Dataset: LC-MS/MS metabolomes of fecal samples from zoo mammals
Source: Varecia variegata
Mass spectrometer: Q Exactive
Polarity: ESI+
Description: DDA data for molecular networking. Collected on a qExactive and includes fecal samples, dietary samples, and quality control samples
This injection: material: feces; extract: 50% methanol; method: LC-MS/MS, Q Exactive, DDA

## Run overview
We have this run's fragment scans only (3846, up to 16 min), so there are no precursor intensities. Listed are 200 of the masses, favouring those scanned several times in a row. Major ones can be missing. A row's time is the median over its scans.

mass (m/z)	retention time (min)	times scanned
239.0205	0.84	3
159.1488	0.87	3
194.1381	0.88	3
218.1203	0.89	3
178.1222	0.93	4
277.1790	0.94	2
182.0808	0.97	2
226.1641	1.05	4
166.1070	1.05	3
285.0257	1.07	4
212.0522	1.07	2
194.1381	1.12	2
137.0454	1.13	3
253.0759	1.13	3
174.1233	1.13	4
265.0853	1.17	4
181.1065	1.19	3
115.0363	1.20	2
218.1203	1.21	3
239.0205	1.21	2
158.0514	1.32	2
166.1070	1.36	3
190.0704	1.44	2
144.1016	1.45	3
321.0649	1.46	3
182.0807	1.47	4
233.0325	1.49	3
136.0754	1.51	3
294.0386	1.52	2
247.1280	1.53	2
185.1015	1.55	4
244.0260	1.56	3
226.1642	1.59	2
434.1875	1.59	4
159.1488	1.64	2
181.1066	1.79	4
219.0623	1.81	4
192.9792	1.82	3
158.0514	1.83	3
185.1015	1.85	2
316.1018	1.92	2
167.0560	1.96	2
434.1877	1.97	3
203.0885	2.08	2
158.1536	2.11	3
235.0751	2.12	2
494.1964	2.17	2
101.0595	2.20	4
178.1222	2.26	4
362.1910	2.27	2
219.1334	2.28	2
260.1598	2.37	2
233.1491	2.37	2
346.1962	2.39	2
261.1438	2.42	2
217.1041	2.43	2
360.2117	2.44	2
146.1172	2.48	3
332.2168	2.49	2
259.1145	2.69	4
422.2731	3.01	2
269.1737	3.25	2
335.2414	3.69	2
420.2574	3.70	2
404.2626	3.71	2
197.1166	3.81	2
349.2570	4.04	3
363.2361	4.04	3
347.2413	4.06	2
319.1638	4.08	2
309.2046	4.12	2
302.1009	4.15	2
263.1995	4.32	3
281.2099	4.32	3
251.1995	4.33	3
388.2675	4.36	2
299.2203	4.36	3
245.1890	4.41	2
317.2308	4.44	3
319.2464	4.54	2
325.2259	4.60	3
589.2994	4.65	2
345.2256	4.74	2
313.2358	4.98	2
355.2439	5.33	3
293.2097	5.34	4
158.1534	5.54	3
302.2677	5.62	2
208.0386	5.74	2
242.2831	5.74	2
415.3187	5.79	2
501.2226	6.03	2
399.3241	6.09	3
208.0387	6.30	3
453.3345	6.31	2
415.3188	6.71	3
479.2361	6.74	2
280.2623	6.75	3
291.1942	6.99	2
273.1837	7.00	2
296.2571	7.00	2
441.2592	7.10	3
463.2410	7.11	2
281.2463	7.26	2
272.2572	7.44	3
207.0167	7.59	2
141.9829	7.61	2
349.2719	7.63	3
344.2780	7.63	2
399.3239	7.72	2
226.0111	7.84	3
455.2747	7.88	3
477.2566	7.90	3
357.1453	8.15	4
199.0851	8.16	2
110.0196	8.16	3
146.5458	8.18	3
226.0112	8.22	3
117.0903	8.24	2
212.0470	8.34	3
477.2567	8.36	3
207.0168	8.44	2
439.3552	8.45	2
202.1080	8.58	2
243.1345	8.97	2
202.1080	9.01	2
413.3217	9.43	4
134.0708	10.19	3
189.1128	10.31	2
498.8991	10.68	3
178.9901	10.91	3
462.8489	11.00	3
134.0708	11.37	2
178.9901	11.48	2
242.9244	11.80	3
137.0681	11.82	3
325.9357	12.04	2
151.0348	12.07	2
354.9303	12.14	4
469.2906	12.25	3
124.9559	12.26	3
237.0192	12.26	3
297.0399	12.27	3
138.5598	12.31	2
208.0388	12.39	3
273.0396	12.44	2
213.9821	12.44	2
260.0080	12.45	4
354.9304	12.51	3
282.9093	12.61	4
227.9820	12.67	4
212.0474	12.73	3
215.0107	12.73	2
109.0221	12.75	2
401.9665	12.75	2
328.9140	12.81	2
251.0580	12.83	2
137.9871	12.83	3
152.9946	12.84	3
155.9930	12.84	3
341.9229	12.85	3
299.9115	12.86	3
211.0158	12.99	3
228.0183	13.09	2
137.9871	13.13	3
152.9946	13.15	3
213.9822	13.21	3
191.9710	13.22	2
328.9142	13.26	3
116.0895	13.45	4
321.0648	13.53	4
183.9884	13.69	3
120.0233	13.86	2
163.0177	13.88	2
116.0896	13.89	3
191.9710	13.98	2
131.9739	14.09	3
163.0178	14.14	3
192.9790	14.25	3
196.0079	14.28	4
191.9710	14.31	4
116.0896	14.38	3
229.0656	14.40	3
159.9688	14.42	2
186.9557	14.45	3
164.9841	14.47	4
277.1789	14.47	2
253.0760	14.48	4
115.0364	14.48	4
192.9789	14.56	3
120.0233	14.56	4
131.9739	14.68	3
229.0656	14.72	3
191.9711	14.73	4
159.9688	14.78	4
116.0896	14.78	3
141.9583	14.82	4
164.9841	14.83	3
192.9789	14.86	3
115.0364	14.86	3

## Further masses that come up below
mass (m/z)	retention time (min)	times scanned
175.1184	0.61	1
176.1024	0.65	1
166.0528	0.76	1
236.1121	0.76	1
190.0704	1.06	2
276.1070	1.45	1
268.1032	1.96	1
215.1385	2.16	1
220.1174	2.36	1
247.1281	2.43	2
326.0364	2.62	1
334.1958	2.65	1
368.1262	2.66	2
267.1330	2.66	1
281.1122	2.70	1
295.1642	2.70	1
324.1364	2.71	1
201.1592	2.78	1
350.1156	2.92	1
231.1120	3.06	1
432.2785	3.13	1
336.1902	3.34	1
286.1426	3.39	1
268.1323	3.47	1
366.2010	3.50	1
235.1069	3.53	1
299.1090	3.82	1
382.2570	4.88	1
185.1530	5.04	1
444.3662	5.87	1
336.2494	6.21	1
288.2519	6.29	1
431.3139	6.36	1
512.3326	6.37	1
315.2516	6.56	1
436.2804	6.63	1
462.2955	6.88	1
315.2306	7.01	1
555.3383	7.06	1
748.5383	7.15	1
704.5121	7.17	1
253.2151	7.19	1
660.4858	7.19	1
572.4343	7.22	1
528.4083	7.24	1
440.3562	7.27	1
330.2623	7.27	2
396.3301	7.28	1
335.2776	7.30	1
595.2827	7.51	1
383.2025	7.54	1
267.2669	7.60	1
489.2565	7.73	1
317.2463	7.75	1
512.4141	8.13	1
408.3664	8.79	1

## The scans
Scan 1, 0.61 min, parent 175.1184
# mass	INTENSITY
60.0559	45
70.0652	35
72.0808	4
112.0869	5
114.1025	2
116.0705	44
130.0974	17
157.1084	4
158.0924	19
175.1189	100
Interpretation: Neutral formula C6H14N4O2 ([M+H]+); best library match Arginine, SMILES N=C(N)NCCCC(N)C(=O)O.
Peak assignments: 175.1189 C6H15N4O2+ (precursor); 158.0924 C6H12N3O2+; 157.1084 C6H13N4O+; 130.0974 C5H12N3O+; 116.0705 C5H10NO2+ (*CCCC(N)C(=O)O); 114.1025 C5H12N3+; 112.0869 C5H10N3+; 72.0808 C4H10N+; 70.0652 C4H8N+

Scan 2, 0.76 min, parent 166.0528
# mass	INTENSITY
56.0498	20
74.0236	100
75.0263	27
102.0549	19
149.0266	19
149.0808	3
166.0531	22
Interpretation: C5H11NO3S, seen as [M+H]+. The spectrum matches Methionine sulfoxide, CS(=O)CCC(N)C(=O)O (MSI level 2).
Peak assignments: 166.0531 C5H12NO3S+ (precursor); 149.0266 C5H9O3S+; 102.0549 C4H8NO2+ (*CCC(N)C(=O)O); 74.0236 C2H4NO2+; 56.0498 C3H6N+

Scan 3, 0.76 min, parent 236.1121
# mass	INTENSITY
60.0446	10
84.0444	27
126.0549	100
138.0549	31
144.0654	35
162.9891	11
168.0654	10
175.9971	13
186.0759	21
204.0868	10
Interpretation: [M+H]+ of C9H17NO6; probably Methyl 2-acetamido-2-deoxy-glucopyranoside, COC1OC(CO)C(O)C(O)C1NC(C)=O or a near isomer. (p = 0.82).
Peak assignments: 204.0868 C8H14NO5+; 186.0759 C8H12NO4+; 168.0654 C8H10NO3+; 144.0654 C6H10NO3+; 138.0549 C7H8NO2+; 126.0549 C6H8NO2+; 84.0444 C4H6NO+; 60.0446 C2H6NO+
Chance of each structure for C9H17NO6 [M+H]+: Methyl 2-acetamido-2-deoxy-glucopyranoside, COC1OC(CO)C(O)C(O)C1NC(C)=O: 0.29; COC1OC(CO)C(O)C(NC(C)=O)C1O: 0.04; COC1OC(C(O)CO)C(O)C1NC(C)=O: 0.03; not listed: 0.64

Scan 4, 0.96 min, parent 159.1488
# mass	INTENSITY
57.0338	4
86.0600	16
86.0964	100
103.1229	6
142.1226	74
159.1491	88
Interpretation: [M+H]+, C8H18N2O, CCC(=O)NCCCCCN, C3:0 Cadaverine [level 2].
Peak assignments: 159.1491 C8H19N2O+ (precursor); 142.1226 C8H16NO+; 103.1229 C5H15N2+ (*NCCCCCN); 86.0964 C5H12N+ (*CCCCCN); 86.0600 C4H8NO+ (*CNC(=O)CC); 57.0338 C3H5O+

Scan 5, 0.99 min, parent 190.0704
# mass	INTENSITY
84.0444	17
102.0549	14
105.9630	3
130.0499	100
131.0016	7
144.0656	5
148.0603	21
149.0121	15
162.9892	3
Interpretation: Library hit: N-acetyl-dl-glutamic acid; C7H11NO5; [M+H]+; CC(O)=NC(CCC(=O)O)C(=O)O. Class: Organic acids and derivatives / Carboxylic acids and derivatives.
Peak assignments: 148.0603 C5H10NO4+; 144.0656 C6H10NO3+; 130.0499 C5H8NO3+ (*CC(N=C(C)O)C(=O)O); 102.0549 C4H8NO2+; 84.0444 C4H6NO+

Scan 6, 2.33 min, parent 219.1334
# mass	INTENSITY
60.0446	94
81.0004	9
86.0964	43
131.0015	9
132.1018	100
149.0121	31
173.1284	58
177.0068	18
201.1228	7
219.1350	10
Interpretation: Formula C9H18N2O4, ion [M+H]+. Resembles Serylleucine (CC(C)CC(NC(=O)C(N)CO)C(=O)O) but not peak for peak; possibly an isomer.
Peak assignments: 219.1350 C9H19N2O4+ (precursor); 201.1228 C9H17N2O3+; 173.1284 C8H17N2O2+; 132.1018 C6H14NO2+; 86.0964 C5H12N+; 60.0446 C2H6NO+

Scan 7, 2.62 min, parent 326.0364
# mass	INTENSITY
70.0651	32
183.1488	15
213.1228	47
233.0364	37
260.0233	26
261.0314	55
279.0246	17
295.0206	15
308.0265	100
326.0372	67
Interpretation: [M+H]+ of C11H11N5O3S2, probably Urothion, CSc1c(C(O)CO)sc2nc3nc(N)[nH]c(=O)c3nc12. (p = 0.74).
Peak assignments: 326.0372 C11H12N5O3S2+ (precursor); 308.0265 C11H10N5O2S2+; 279.0246 C10H9N5OS2+•; 261.0314 C10H7N5O2S+•; 260.0233 C10H6N5O2S+; 233.0364 C9H7N5OS+•; 70.0651 C4H8N+
Chance of each structure for C11H11N5O3S2 [M+H]+: Urothion, CSc1c(C(O)CO)sc2nc3nc(N)[nH]c(=O)c3nc12: 0.74; not listed: 0.26

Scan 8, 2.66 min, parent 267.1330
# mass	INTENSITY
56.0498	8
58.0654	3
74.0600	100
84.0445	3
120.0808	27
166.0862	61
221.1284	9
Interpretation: C13H18N2O4, seen as [M+H]+. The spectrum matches H-Thr-Phe-OH, CC(O)C(N)C(=O)NC(Cc1ccccc1)C(=O)O (MSI level 2).
Peak assignments: 221.1284 C12H17N2O2+; 166.0862 C9H12NO2+ (*NC(Cc1ccccc1)C(=O)O); 120.0808 C8H10N+ phenylalanine immonium; 84.0445 C4H6NO+; 74.0600 C3H8NO+; 58.0654 C3H8N+; 56.0498 C3H6N+

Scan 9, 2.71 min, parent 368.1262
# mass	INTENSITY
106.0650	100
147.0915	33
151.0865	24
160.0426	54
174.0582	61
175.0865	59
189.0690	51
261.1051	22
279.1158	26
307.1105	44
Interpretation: Tentatively CC1(C)SC(C(NC(=O)C(N)c2ccccc2)C(=O)O)NC1C(=O)O or a related isomer (C16H21N3O5S, [M+H]+). (p = 0.60). Class: Carboxylic acids and derivatives.
Peak assignments: 307.1105 C15H19N2O3S+; 279.1158 C14H19N2O2S+; 261.1051 C14H17N2OS+; 175.0865 C10H11N2O+; 174.0582 C7H12NO2S+; 160.0426 C6H10NO2S+; 151.0865 C8H11N2O+; 147.0915 C9H11N2+; 106.0650 C7H8N+

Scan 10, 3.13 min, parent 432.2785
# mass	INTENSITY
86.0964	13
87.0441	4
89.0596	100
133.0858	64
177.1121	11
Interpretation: [M+NH4]+ of C18H38O10, probably Nonaethylene glycol, OCCOCCOCCOCCOCCOCCOCCOCCOCCO. (p = 0.85).
Peak assignments: 177.1121 C8H17O4+ (*CCOCCOCCOCCO); 133.0858 C6H13O3+ (*CCOCCOCCO); 89.0596 C4H9O2+ (*CCOCCO); 87.0441 C4H7O2+
Chance of each structure for C18H38O10 [M+NH4]+: Nonaethylene glycol, OCCOCCOCCOCCOCCOCCOCCOCCOCCO: 0.85; not listed: 0.15

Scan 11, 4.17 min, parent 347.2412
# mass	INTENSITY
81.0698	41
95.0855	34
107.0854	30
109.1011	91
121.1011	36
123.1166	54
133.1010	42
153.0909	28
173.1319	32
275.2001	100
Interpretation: A weak lead: FA 18:1;O4, C18H34O6, [M+H]+. (p = 0.53).
Peak assignments: 275.2001 C18H27O2+; 173.1319 C13H17+; 153.0909 C9H13O2+; 133.1010 C10H13+; 123.1166 C9H15+; 121.1011 C9H13+; 109.1011 C8H13+; 107.0854 C8H11+; 95.0855 C7H11+; 81.0698 C6H9+

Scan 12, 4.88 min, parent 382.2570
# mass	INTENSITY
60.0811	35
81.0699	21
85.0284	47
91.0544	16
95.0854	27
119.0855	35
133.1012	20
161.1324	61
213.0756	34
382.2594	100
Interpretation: Level 3: CAR 14:3;O | C21H35NO5 | [M+H]+.
Peak assignments: 382.2594 C21H36NO5+ (precursor); 213.0756 C10H13O5+; 161.1324 C12H17+; 133.1012 C10H13+; 119.0855 C9H11+; 95.0854 C7H11+; 91.0544 C7H7+; 85.0284 C4H5O2+; 81.0699 C6H9+; 60.0811 C3H10N+

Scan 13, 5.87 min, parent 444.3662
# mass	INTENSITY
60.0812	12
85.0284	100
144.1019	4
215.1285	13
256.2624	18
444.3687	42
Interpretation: [M+H]+ of CAR 18:0;O, C25H49NO5 (rule-based lipid annotation). The places of the oxygens and of any double bond are not determined.
Peak assignments: 444.3687 C25H50NO5+ (precursor); 256.2624 C16H34NO+; 215.1285 C11H19O4+; 144.1019 C7H14NO2+; 85.0284 C4H5O2+; 60.0812 C3H10N+

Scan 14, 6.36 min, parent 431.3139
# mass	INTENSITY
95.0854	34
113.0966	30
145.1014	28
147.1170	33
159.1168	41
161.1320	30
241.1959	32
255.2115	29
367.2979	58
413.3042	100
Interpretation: [M+H-2H2O]+ of C27H46O6; probably CC(CCCC(CO)C(=O)O)C1CCC2C3C(O)CC4CC(O)CCC4(C)C3CC(O)C12C or a near isomer. (p = 0.85). Class: Steroids and steroid derivatives.
Peak assignments: 413.3042 C27H41O3+; 161.1320 C12H17+; 159.1168 C12H15+; 147.1170 C11H15+; 145.1014 C11H13+; 113.0966 C7H13O+; 95.0854 C7H11+
Chance of each structure for C27H46O6 [M+H-2H2O]+: CC(CCCC(CO)C(=O)O)C1CCC2C3C(O)CC4CC(O)CCC4(C)C3CC(O)C12C: 0.30; CC(CCC(O)C(C)C(=O)O)C1CCC2C3C(O)CC4CC(O)CCC4(C)C3CC(O)C12C: 0.07; CC(CC(O)CC(C)C1CCC2C3C(O)CC4CC(O)CCC4(C)C3CC(O)C12C)C(=O)O: 0.04; not listed: 0.59

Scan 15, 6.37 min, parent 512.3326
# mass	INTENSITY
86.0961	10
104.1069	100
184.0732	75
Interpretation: A weak lead: LPC 16:0;O, C24H50NO8P, [M+H]+. (p = 0.99).
Peak assignments: 184.0732 C5H15NO4P+; 104.1069 C5H14NO+; 86.0961 C5H12N+

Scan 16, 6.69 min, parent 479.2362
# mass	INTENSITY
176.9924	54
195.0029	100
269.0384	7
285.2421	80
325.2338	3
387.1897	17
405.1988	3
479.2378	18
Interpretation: [M+Na]+ of LPG 14:0, C20H41O9P. (p = 0.90).
Peak assignments: 479.2378 C20H41NaO9P+ (precursor); 387.1897 C17H33NaO6P+; 285.2421 C17H33O3+; 195.0029 C3H9NaO6P+; 176.9924 C3H7NaO5P+

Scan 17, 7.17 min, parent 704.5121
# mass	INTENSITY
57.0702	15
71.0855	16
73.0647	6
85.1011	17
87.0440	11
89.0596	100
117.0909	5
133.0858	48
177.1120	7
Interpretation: Tentatively CCCCCCCCCCOCCOCCOCCOCCOCCOCCOCCOCCOCCOCCOCCOCCO or a related isomer (C34H70O13, [M+NH4]+). (p = 0.58). Class: Organooxygen compounds.
Peak assignments: 177.1120 C8H17O4+; 133.0858 C6H13O3+; 117.0909 C6H13O2+; 89.0596 C4H9O2+; 87.0440 C4H7O2+; 85.1011 C6H13+; 73.0647 C4H9O+; 71.0855 C5H11+; 57.0702 C4H9+

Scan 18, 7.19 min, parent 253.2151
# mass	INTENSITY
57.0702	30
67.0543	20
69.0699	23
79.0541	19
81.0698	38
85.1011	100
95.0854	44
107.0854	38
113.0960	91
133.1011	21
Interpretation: [M+H-H2O]+ of C16H30O3; best candidate, uncertain: 10-keto palmitic acid, CCCCCCC(=O)CCCCCCCCC(=O)O. (p = 0.58).
Peak assignments: 133.1011 C10H13+; 113.0960 C7H13O+; 107.0854 C8H11+; 95.0854 C7H11+; 85.1011 C6H13+; 81.0698 C6H9+; 79.0541 C6H7+; 69.0699 C5H9+; 67.0543 C5H7+; 57.0702 C4H9+
Chance of each structure for C16H30O3 [M+H-H2O]+: 10-keto palmitic acid, CCCCCCC(=O)CCCCCCCCC(=O)O: 0.58; not listed: 0.42

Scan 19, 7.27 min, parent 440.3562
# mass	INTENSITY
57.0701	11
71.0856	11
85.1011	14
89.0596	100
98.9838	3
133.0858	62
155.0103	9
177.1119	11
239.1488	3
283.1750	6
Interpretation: Tentatively CCCCCCCCCCOCCOCCOCCOCCOCCOCCO or a related isomer (C22H46O7, [M+NH4]+). (p = 0.62). Class: Organooxygen compounds.
Peak assignments: 283.1750 C12H27O7+; 177.1119 C8H17O4+; 133.0858 C6H13O3+; 89.0596 C4H9O2+; 85.1011 C6H13+; 71.0856 C5H11+; 57.0701 C4H9+

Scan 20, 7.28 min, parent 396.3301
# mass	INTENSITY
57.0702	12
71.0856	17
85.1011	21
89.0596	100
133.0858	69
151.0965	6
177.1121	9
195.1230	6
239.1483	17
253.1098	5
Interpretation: Tentatively 2-[2-[2-[2-(2-decoxyethoxy)ethoxy]ethoxy]ethoxy]ethanol, CCCCCCCCCCOCCOCCOCCOCCOCCO or a related isomer (C20H42O6, [M+NH4]+). (p = 0.51). Class: Organooxygen compounds.
Peak assignments: 239.1483 C10H23O6+; 195.1230 C8H19O5+; 177.1121 C8H17O4+; 151.0965 C6H15O4+; 133.0858 C6H13O3+; 89.0596 C4H9O2+; 85.1011 C6H13+; 71.0856 C5H11+; 57.0702 C4H9+

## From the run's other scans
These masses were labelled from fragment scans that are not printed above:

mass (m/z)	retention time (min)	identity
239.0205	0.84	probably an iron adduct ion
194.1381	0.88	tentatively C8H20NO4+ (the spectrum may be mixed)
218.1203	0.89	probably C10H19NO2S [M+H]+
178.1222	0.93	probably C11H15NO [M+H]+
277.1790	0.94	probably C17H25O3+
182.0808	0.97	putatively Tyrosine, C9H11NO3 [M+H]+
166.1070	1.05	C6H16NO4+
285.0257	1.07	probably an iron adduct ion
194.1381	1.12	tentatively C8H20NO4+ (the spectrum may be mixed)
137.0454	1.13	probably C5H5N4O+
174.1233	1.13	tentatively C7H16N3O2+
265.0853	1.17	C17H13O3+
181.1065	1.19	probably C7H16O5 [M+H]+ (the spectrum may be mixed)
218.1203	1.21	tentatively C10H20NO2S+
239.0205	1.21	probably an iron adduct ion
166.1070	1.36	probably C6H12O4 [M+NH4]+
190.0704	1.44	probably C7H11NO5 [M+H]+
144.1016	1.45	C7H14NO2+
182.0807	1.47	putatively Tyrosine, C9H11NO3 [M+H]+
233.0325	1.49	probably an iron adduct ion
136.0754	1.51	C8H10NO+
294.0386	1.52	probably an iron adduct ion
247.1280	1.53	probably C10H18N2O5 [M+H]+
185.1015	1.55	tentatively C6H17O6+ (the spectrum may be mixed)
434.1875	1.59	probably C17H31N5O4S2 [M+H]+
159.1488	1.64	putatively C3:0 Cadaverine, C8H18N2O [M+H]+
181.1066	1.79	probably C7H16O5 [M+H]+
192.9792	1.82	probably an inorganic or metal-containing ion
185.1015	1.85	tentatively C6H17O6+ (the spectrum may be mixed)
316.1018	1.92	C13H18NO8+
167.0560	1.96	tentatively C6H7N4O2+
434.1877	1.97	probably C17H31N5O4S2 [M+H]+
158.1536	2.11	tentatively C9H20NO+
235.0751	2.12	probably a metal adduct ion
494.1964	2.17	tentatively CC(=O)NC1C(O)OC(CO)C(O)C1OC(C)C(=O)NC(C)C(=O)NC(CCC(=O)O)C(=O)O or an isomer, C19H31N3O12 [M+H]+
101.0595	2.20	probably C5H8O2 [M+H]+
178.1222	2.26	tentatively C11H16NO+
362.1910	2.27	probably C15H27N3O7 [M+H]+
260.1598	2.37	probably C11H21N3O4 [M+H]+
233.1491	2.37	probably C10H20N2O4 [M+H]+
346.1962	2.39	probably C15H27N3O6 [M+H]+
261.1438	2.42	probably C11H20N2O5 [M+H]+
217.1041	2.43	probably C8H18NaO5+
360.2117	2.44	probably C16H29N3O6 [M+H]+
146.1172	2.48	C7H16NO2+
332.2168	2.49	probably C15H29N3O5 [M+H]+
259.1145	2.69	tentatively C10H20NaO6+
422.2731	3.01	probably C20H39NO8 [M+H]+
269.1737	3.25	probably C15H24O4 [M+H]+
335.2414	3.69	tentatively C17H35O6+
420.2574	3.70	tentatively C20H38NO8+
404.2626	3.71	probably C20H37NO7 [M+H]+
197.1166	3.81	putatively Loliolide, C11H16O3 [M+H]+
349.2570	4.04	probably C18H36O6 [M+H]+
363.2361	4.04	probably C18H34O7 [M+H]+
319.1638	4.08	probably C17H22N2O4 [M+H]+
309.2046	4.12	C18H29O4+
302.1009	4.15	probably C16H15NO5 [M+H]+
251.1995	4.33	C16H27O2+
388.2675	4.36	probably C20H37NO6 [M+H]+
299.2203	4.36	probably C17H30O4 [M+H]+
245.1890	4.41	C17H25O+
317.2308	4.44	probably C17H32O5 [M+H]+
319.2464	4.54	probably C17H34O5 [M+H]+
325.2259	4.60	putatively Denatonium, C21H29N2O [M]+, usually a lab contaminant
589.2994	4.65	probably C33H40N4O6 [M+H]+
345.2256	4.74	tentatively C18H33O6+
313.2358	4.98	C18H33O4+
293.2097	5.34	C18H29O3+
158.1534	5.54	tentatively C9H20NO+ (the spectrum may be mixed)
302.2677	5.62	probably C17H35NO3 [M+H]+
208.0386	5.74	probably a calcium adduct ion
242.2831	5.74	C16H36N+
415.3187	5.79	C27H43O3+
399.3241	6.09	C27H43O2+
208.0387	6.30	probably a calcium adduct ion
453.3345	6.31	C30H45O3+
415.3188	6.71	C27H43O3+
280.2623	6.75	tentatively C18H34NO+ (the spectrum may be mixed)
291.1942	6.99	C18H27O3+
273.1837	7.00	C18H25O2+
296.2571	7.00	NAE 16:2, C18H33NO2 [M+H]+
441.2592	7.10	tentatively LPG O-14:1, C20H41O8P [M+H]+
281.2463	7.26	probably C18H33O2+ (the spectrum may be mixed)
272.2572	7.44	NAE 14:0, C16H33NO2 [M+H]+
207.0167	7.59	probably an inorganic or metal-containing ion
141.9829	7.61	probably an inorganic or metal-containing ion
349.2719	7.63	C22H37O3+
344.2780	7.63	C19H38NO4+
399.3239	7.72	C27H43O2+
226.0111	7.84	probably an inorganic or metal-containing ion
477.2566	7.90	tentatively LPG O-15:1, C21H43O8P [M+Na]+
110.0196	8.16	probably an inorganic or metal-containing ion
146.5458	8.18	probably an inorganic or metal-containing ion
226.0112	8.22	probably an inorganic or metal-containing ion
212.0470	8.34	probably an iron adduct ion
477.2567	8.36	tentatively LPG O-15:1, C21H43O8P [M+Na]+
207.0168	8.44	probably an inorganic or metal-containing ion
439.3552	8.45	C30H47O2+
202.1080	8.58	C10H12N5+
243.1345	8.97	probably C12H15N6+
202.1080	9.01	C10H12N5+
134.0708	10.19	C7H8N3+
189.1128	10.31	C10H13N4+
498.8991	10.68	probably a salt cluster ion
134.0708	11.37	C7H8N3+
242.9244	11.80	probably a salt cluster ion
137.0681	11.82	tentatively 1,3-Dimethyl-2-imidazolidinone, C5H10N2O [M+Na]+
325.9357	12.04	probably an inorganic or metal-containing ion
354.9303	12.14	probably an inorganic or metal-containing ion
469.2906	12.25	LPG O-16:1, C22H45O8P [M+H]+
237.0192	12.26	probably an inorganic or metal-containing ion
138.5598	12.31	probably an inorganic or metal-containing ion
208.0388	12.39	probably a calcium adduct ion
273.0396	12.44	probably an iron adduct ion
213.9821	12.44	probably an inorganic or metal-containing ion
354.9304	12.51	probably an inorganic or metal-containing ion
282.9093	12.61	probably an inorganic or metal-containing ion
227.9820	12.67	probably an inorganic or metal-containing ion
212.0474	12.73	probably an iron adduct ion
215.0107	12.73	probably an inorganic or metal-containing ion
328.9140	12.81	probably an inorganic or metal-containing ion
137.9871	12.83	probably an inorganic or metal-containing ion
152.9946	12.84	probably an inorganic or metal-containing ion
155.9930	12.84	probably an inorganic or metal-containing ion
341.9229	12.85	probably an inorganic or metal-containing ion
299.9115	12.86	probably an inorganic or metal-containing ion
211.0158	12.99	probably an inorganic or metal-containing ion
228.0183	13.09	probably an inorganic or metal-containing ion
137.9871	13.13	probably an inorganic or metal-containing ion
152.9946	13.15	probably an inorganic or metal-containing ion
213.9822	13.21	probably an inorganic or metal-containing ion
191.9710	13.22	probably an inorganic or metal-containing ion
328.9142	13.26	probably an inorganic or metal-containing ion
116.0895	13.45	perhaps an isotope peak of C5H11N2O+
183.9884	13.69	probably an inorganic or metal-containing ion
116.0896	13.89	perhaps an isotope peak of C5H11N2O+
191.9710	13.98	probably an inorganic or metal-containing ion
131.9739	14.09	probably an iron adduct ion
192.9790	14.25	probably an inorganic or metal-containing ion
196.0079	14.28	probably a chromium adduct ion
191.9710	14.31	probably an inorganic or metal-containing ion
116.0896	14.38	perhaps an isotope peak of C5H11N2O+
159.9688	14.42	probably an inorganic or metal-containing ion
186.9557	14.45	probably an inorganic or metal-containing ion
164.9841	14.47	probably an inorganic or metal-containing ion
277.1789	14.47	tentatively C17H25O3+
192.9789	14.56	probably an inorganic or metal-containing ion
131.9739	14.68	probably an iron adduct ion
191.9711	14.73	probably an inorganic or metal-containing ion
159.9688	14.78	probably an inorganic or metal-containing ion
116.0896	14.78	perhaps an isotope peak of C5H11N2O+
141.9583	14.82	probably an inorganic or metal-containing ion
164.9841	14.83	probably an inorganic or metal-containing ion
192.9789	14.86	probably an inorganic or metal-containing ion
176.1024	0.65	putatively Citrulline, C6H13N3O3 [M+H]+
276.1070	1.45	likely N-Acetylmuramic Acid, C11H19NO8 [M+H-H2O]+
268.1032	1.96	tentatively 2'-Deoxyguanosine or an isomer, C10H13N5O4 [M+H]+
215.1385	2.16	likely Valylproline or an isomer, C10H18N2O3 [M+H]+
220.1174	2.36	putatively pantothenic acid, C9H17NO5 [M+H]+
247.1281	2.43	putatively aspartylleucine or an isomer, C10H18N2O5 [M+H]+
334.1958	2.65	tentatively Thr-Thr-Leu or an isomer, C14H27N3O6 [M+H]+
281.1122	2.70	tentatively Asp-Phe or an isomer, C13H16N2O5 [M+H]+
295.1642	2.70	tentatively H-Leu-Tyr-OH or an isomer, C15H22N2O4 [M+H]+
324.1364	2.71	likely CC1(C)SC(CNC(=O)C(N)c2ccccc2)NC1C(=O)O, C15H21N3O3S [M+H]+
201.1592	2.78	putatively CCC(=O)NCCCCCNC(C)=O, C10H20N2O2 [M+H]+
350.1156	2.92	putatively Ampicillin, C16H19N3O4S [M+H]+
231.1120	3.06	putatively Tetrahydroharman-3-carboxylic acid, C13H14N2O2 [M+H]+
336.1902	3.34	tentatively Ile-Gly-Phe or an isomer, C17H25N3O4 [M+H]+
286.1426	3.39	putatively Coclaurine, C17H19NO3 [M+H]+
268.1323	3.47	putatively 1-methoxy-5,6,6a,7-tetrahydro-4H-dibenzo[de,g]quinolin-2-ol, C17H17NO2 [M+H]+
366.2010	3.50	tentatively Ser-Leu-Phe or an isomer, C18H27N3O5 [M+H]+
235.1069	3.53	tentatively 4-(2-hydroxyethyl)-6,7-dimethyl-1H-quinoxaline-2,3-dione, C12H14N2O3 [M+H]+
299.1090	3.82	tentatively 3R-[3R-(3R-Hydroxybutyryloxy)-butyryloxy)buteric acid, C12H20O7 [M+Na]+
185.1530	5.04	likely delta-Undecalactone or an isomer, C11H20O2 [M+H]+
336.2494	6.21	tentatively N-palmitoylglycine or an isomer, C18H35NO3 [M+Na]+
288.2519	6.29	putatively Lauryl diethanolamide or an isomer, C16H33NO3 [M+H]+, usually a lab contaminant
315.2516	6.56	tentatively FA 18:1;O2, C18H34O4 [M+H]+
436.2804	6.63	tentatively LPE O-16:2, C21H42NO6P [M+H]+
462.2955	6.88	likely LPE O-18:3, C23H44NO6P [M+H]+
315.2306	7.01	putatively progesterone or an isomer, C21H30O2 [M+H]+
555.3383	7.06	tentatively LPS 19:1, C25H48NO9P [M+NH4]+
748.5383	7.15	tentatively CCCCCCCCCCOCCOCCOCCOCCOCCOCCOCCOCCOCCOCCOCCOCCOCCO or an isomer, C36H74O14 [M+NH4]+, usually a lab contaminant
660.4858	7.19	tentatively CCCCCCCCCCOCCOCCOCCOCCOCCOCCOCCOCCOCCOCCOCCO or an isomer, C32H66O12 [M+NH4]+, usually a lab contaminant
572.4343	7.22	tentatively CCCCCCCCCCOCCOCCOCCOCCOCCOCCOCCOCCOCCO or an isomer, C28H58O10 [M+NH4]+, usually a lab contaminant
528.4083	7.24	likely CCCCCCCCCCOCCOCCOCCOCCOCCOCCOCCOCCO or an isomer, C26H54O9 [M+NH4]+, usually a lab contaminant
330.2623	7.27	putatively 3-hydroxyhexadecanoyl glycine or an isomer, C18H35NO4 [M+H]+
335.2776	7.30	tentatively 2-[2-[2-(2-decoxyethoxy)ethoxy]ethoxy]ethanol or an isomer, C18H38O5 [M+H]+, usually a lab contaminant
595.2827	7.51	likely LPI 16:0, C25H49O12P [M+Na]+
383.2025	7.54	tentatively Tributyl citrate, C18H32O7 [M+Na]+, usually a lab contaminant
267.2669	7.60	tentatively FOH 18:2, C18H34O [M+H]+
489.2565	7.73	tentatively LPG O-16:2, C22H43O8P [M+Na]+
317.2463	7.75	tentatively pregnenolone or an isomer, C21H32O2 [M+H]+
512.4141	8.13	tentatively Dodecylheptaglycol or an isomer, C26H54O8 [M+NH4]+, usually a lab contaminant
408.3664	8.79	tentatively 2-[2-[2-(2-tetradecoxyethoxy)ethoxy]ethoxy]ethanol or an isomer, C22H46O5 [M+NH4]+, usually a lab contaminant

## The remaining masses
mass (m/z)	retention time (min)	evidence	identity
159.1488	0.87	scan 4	putatively C3:0 Cadaverine, C8H18N2O [M+H]+
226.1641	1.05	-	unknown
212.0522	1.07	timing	probably [M+Na]+ of the molecule that gives 190.0704 (putatively N-acetyl-dl-glutamic acid)
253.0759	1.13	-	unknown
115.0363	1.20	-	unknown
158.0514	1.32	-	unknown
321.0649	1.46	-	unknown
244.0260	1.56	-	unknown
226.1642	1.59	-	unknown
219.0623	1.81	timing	probably [M+K]+ of the molecule that gives 181.1066 (C7H16O5)
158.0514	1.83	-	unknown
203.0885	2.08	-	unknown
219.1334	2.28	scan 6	tentatively Serylleucine or an isomer, C9H18N2O4 [M+H]+
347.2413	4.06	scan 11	tentatively FA 18:1;O4, C18H34O6 [M+H]+
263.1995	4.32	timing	probably [M+H-2H2O]+ of the molecule that gives 299.2203 (C17H30O4)
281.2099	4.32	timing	probably [M+H-H2O]+ of the molecule that gives 299.2203 (C17H30O4)
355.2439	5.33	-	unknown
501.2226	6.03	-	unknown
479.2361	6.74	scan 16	LPG 14:0, C20H41O9P [M+Na]+
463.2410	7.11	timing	probably [M+Na]+ of the molecule that gives 441.2592 (tentatively LPG O-14:1)
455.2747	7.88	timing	probably [M+H]+ of the molecule that gives 477.2566 (tentatively LPG O-15:1)
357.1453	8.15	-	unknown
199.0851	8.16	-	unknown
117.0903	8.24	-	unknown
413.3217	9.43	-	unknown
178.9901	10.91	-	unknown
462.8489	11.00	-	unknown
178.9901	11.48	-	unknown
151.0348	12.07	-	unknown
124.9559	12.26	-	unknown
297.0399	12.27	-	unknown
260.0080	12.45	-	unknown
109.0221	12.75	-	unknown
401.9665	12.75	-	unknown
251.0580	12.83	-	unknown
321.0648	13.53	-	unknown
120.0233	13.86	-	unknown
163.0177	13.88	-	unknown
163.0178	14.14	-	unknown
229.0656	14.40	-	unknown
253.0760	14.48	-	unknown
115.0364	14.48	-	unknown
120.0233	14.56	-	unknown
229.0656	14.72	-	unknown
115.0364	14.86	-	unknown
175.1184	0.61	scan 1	putatively Arginine, C6H14N4O2 [M+H]+
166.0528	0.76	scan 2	putatively Methionine sulfoxide, C5H11NO3S [M+H]+
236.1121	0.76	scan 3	likely Methyl 2-acetamido-2-deoxy-glucopyranoside or an isomer, C9H17NO6 [M+H]+
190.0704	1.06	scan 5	putatively N-acetyl-dl-glutamic acid, C7H11NO5 [M+H]+
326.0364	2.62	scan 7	likely Urothion, C11H11N5O3S2 [M+H]+
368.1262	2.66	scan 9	tentatively CC1(C)SC(C(NC(=O)C(N)c2ccccc2)C(=O)O)NC1C(=O)O or an isomer, C16H21N3O5S [M+H]+
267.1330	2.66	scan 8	putatively H-Thr-Phe-OH, C13H18N2O4 [M+H]+
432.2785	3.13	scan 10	likely Nonaethylene glycol, C18H38O10 [M+NH4]+, usually a lab contaminant
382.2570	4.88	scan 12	CAR 14:3;O, C21H35NO5 [M+H]+
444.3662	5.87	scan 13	CAR 18:0;O, C25H49NO5 [M+H]+
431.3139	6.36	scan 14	likely CC(CCCC(CO)C(=O)O)C1CCC2C3C(O)CC4CC(O)CCC4(C)C3CC(O)C12C or an isomer, C27H46O6 [M+H-2H2O]+
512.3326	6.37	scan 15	tentatively LPC 16:0;O, C24H50NO8P [M+H]+
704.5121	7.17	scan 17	tentatively CCCCCCCCCCOCCOCCOCCOCCOCCOCCOCCOCCOCCOCCOCCOCCO or an isomer, C34H70O13 [M+NH4]+, usually a lab contaminant
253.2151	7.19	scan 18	tentatively 10-keto palmitic acid, C16H30O3 [M+H-H2O]+
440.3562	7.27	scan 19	tentatively CCCCCCCCCCOCCOCCOCCOCCOCCOCCO or an isomer, C22H46O7 [M+NH4]+, usually a lab contaminant
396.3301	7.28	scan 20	tentatively 2-[2-[2-[2-(2-decoxyethoxy)ethoxy]ethoxy]ethoxy]ethanol or an isomer, C20H42O6 [M+NH4]+, usually a lab contaminant

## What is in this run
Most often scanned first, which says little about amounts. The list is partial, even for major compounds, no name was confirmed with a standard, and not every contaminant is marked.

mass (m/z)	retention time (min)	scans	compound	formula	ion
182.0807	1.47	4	putatively Tyrosine	C9H11NO3	[M+H]+
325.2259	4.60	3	putatively Denatonium, usually a lab contaminant	C21H29N2O	[M]+
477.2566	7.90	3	tentatively LPG O-15:1	C21H43O8P	[M+Na]+
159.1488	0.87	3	putatively C3:0 Cadaverine	C8H18N2O	[M+H]+
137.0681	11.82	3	tentatively 1,3-Dimethyl-2-imidazolidinone	C5H10N2O	[M+Na]+
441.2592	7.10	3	tentatively LPG O-14:1	C20H41O8P	[M+H]+
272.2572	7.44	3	NAE 14:0	C16H33NO2	[M+H]+
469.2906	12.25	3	LPG O-16:1	C22H45O8P	[M+H]+
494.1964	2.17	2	tentatively CC(=O)NC1C(O)OC(CO)C(O)C1OC(C)C(=O)NC(C)C(=O)NC(CCC(=O)O)C(=O)O or an isomer	C19H31N3O12	[M+H]+
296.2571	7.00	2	NAE 16:2	C18H33NO2	[M+H]+
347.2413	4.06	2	tentatively FA 18:1;O4	C18H34O6	[M+H]+
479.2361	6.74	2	LPG 14:0	C20H41O9P	[M+Na]+
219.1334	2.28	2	tentatively Serylleucine or an isomer	C9H18N2O4	[M+H]+
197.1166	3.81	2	putatively Loliolide	C11H16O3	[M+H]+
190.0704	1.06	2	putatively N-acetyl-dl-glutamic acid	C7H11NO5	[M+H]+
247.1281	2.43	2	putatively aspartylleucine or an isomer	C10H18N2O5	[M+H]+
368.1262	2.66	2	tentatively CC1(C)SC(C(NC(=O)C(N)c2ccccc2)C(=O)O)NC1C(=O)O or an isomer	C16H21N3O5S	[M+H]+
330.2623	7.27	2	putatively 3-hydroxyhexadecanoyl glycine or an isomer	C18H35NO4	[M+H]+
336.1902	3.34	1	tentatively Ile-Gly-Phe or an isomer	C17H25N3O4	[M+H]+
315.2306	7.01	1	putatively progesterone or an isomer	C21H30O2	[M+H]+
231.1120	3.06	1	putatively Tetrahydroharman-3-carboxylic acid	C13H14N2O2	[M+H]+
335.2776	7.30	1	tentatively 2-[2-[2-(2-decoxyethoxy)ethoxy]ethoxy]ethanol or an isomer, usually a lab contaminant	C18H38O5	[M+H]+
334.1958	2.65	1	tentatively Thr-Thr-Leu or an isomer	C14H27N3O6	[M+H]+
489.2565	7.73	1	tentatively LPG O-16:2	C22H43O8P	[M+Na]+
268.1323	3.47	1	putatively 1-methoxy-5,6,6a,7-tetrahydro-4H-dibenzo[de,g]quinolin-2-ol	C17H17NO2	[M+H]+
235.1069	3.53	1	tentatively 4-(2-hydroxyethyl)-6,7-dimethyl-1H-quinoxaline-2,3-dione	C12H14N2O3	[M+H]+
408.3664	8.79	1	tentatively 2-[2-[2-(2-tetradecoxyethoxy)ethoxy]ethoxy]ethanol or an isomer, usually a lab contaminant	C22H46O5	[M+NH4]+
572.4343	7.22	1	tentatively CCCCCCCCCCOCCOCCOCCOCCOCCOCCOCCOCCOCCO or an isomer, usually a lab contaminant	C28H58O10	[M+NH4]+
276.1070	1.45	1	likely N-Acetylmuramic Acid	C11H19NO8	[M+H-H2O]+
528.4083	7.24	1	likely CCCCCCCCCCOCCOCCOCCOCCOCCOCCOCCOCCO or an isomer, usually a lab contaminant	C26H54O9	[M+NH4]+
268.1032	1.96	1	tentatively 2'-Deoxyguanosine or an isomer	C10H13N5O4	[M+H]+
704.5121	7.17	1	tentatively CCCCCCCCCCOCCOCCOCCOCCOCCOCCOCCOCCOCCOCCOCCOCCO or an isomer, usually a lab contaminant	C34H70O13	[M+NH4]+
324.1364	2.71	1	likely CC1(C)SC(CNC(=O)C(N)c2ccccc2)NC1C(=O)O	C15H21N3O3S	[M+H]+
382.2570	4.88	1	CAR 14:3;O	C21H35NO5	[M+H]+
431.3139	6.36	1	likely CC(CCCC(CO)C(=O)O)C1CCC2C3C(O)CC4CC(O)CCC4(C)C3CC(O)C12C or an isomer	C27H46O6	[M+H-2H2O]+
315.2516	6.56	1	tentatively FA 18:1;O2	C18H34O4	[M+H]+
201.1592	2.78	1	putatively CCC(=O)NCCCCCNC(C)=O	C10H20N2O2	[M+H]+
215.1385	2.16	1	likely Valylproline or an isomer	C10H18N2O3	[M+H]+
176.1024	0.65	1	putatively Citrulline	C6H13N3O3	[M+H]+
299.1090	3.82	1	tentatively 3R-[3R-(3R-Hydroxybutyryloxy)-butyryloxy)buteric acid	C12H20O7	[M+Na]+
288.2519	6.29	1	putatively Lauryl diethanolamide or an isomer, usually a lab contaminant	C16H33NO3	[M+H]+
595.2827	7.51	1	likely LPI 16:0	C25H49O12P	[M+Na]+
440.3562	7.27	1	tentatively CCCCCCCCCCOCCOCCOCCOCCOCCOCCO or an isomer, usually a lab contaminant	C22H46O7	[M+NH4]+
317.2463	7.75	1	tentatively pregnenolone or an isomer	C21H32O2	[M+H]+
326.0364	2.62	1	likely Urothion	C11H11N5O3S2	[M+H]+
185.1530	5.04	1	likely delta-Undecalactone or an isomer	C11H20O2	[M+H]+
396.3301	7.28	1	tentatively 2-[2-[2-[2-(2-decoxyethoxy)ethoxy]ethoxy]ethoxy]ethanol or an isomer, usually a lab contaminant	C20H42O6	[M+NH4]+
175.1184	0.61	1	putatively Arginine	C6H14N4O2	[M+H]+
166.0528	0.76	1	putatively Methionine sulfoxide	C5H11NO3S	[M+H]+
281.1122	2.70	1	tentatively Asp-Phe or an isomer	C13H16N2O5	[M+H]+
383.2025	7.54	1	tentatively Tributyl citrate, usually a lab contaminant	C18H32O7	[M+Na]+
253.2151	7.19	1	tentatively 10-keto palmitic acid	C16H30O3	[M+H-H2O]+
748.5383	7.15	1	tentatively CCCCCCCCCCOCCOCCOCCOCCOCCOCCOCCOCCOCCOCCOCCOCCOCCO or an isomer, usually a lab contaminant	C36H74O14	[M+NH4]+
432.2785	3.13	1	likely Nonaethylene glycol, usually a lab contaminant	C18H38O10	[M+NH4]+
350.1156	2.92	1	putatively Ampicillin	C16H19N3O4S	[M+H]+
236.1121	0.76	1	likely Methyl 2-acetamido-2-deoxy-glucopyranoside or an isomer	C9H17NO6	[M+H]+
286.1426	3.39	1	putatively Coclaurine	C17H19NO3	[M+H]+
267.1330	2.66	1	putatively H-Thr-Phe-OH	C13H18N2O4	[M+H]+
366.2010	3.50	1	tentatively Ser-Leu-Phe or an isomer	C18H27N3O5	[M+H]+
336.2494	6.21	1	tentatively N-palmitoylglycine or an isomer	C18H35NO3	[M+Na]+
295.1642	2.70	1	tentatively H-Leu-Tyr-OH or an isomer	C15H22N2O4	[M+H]+
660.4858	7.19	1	tentatively CCCCCCCCCCOCCOCCOCCOCCOCCOCCOCCOCCOCCOCCOCCO or an isomer, usually a lab contaminant	C32H66O12	[M+NH4]+
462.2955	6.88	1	likely LPE O-18:3	C23H44NO6P	[M+H]+
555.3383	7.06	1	tentatively LPS 19:1	C25H48NO9P	[M+NH4]+
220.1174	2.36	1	putatively pantothenic acid	C9H17NO5	[M+H]+
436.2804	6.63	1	tentatively LPE O-16:2	C21H42NO6P	[M+H]+
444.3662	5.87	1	CAR 18:0;O	C25H49NO5	[M+H]+
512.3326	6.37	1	tentatively LPC 16:0;O	C24H50NO8P	[M+H]+
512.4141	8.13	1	tentatively Dodecylheptaglycol or an isomer, usually a lab contaminant	C26H54O8	[M+NH4]+
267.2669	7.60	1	tentatively FOH 18:2	C18H34O	[M+H]+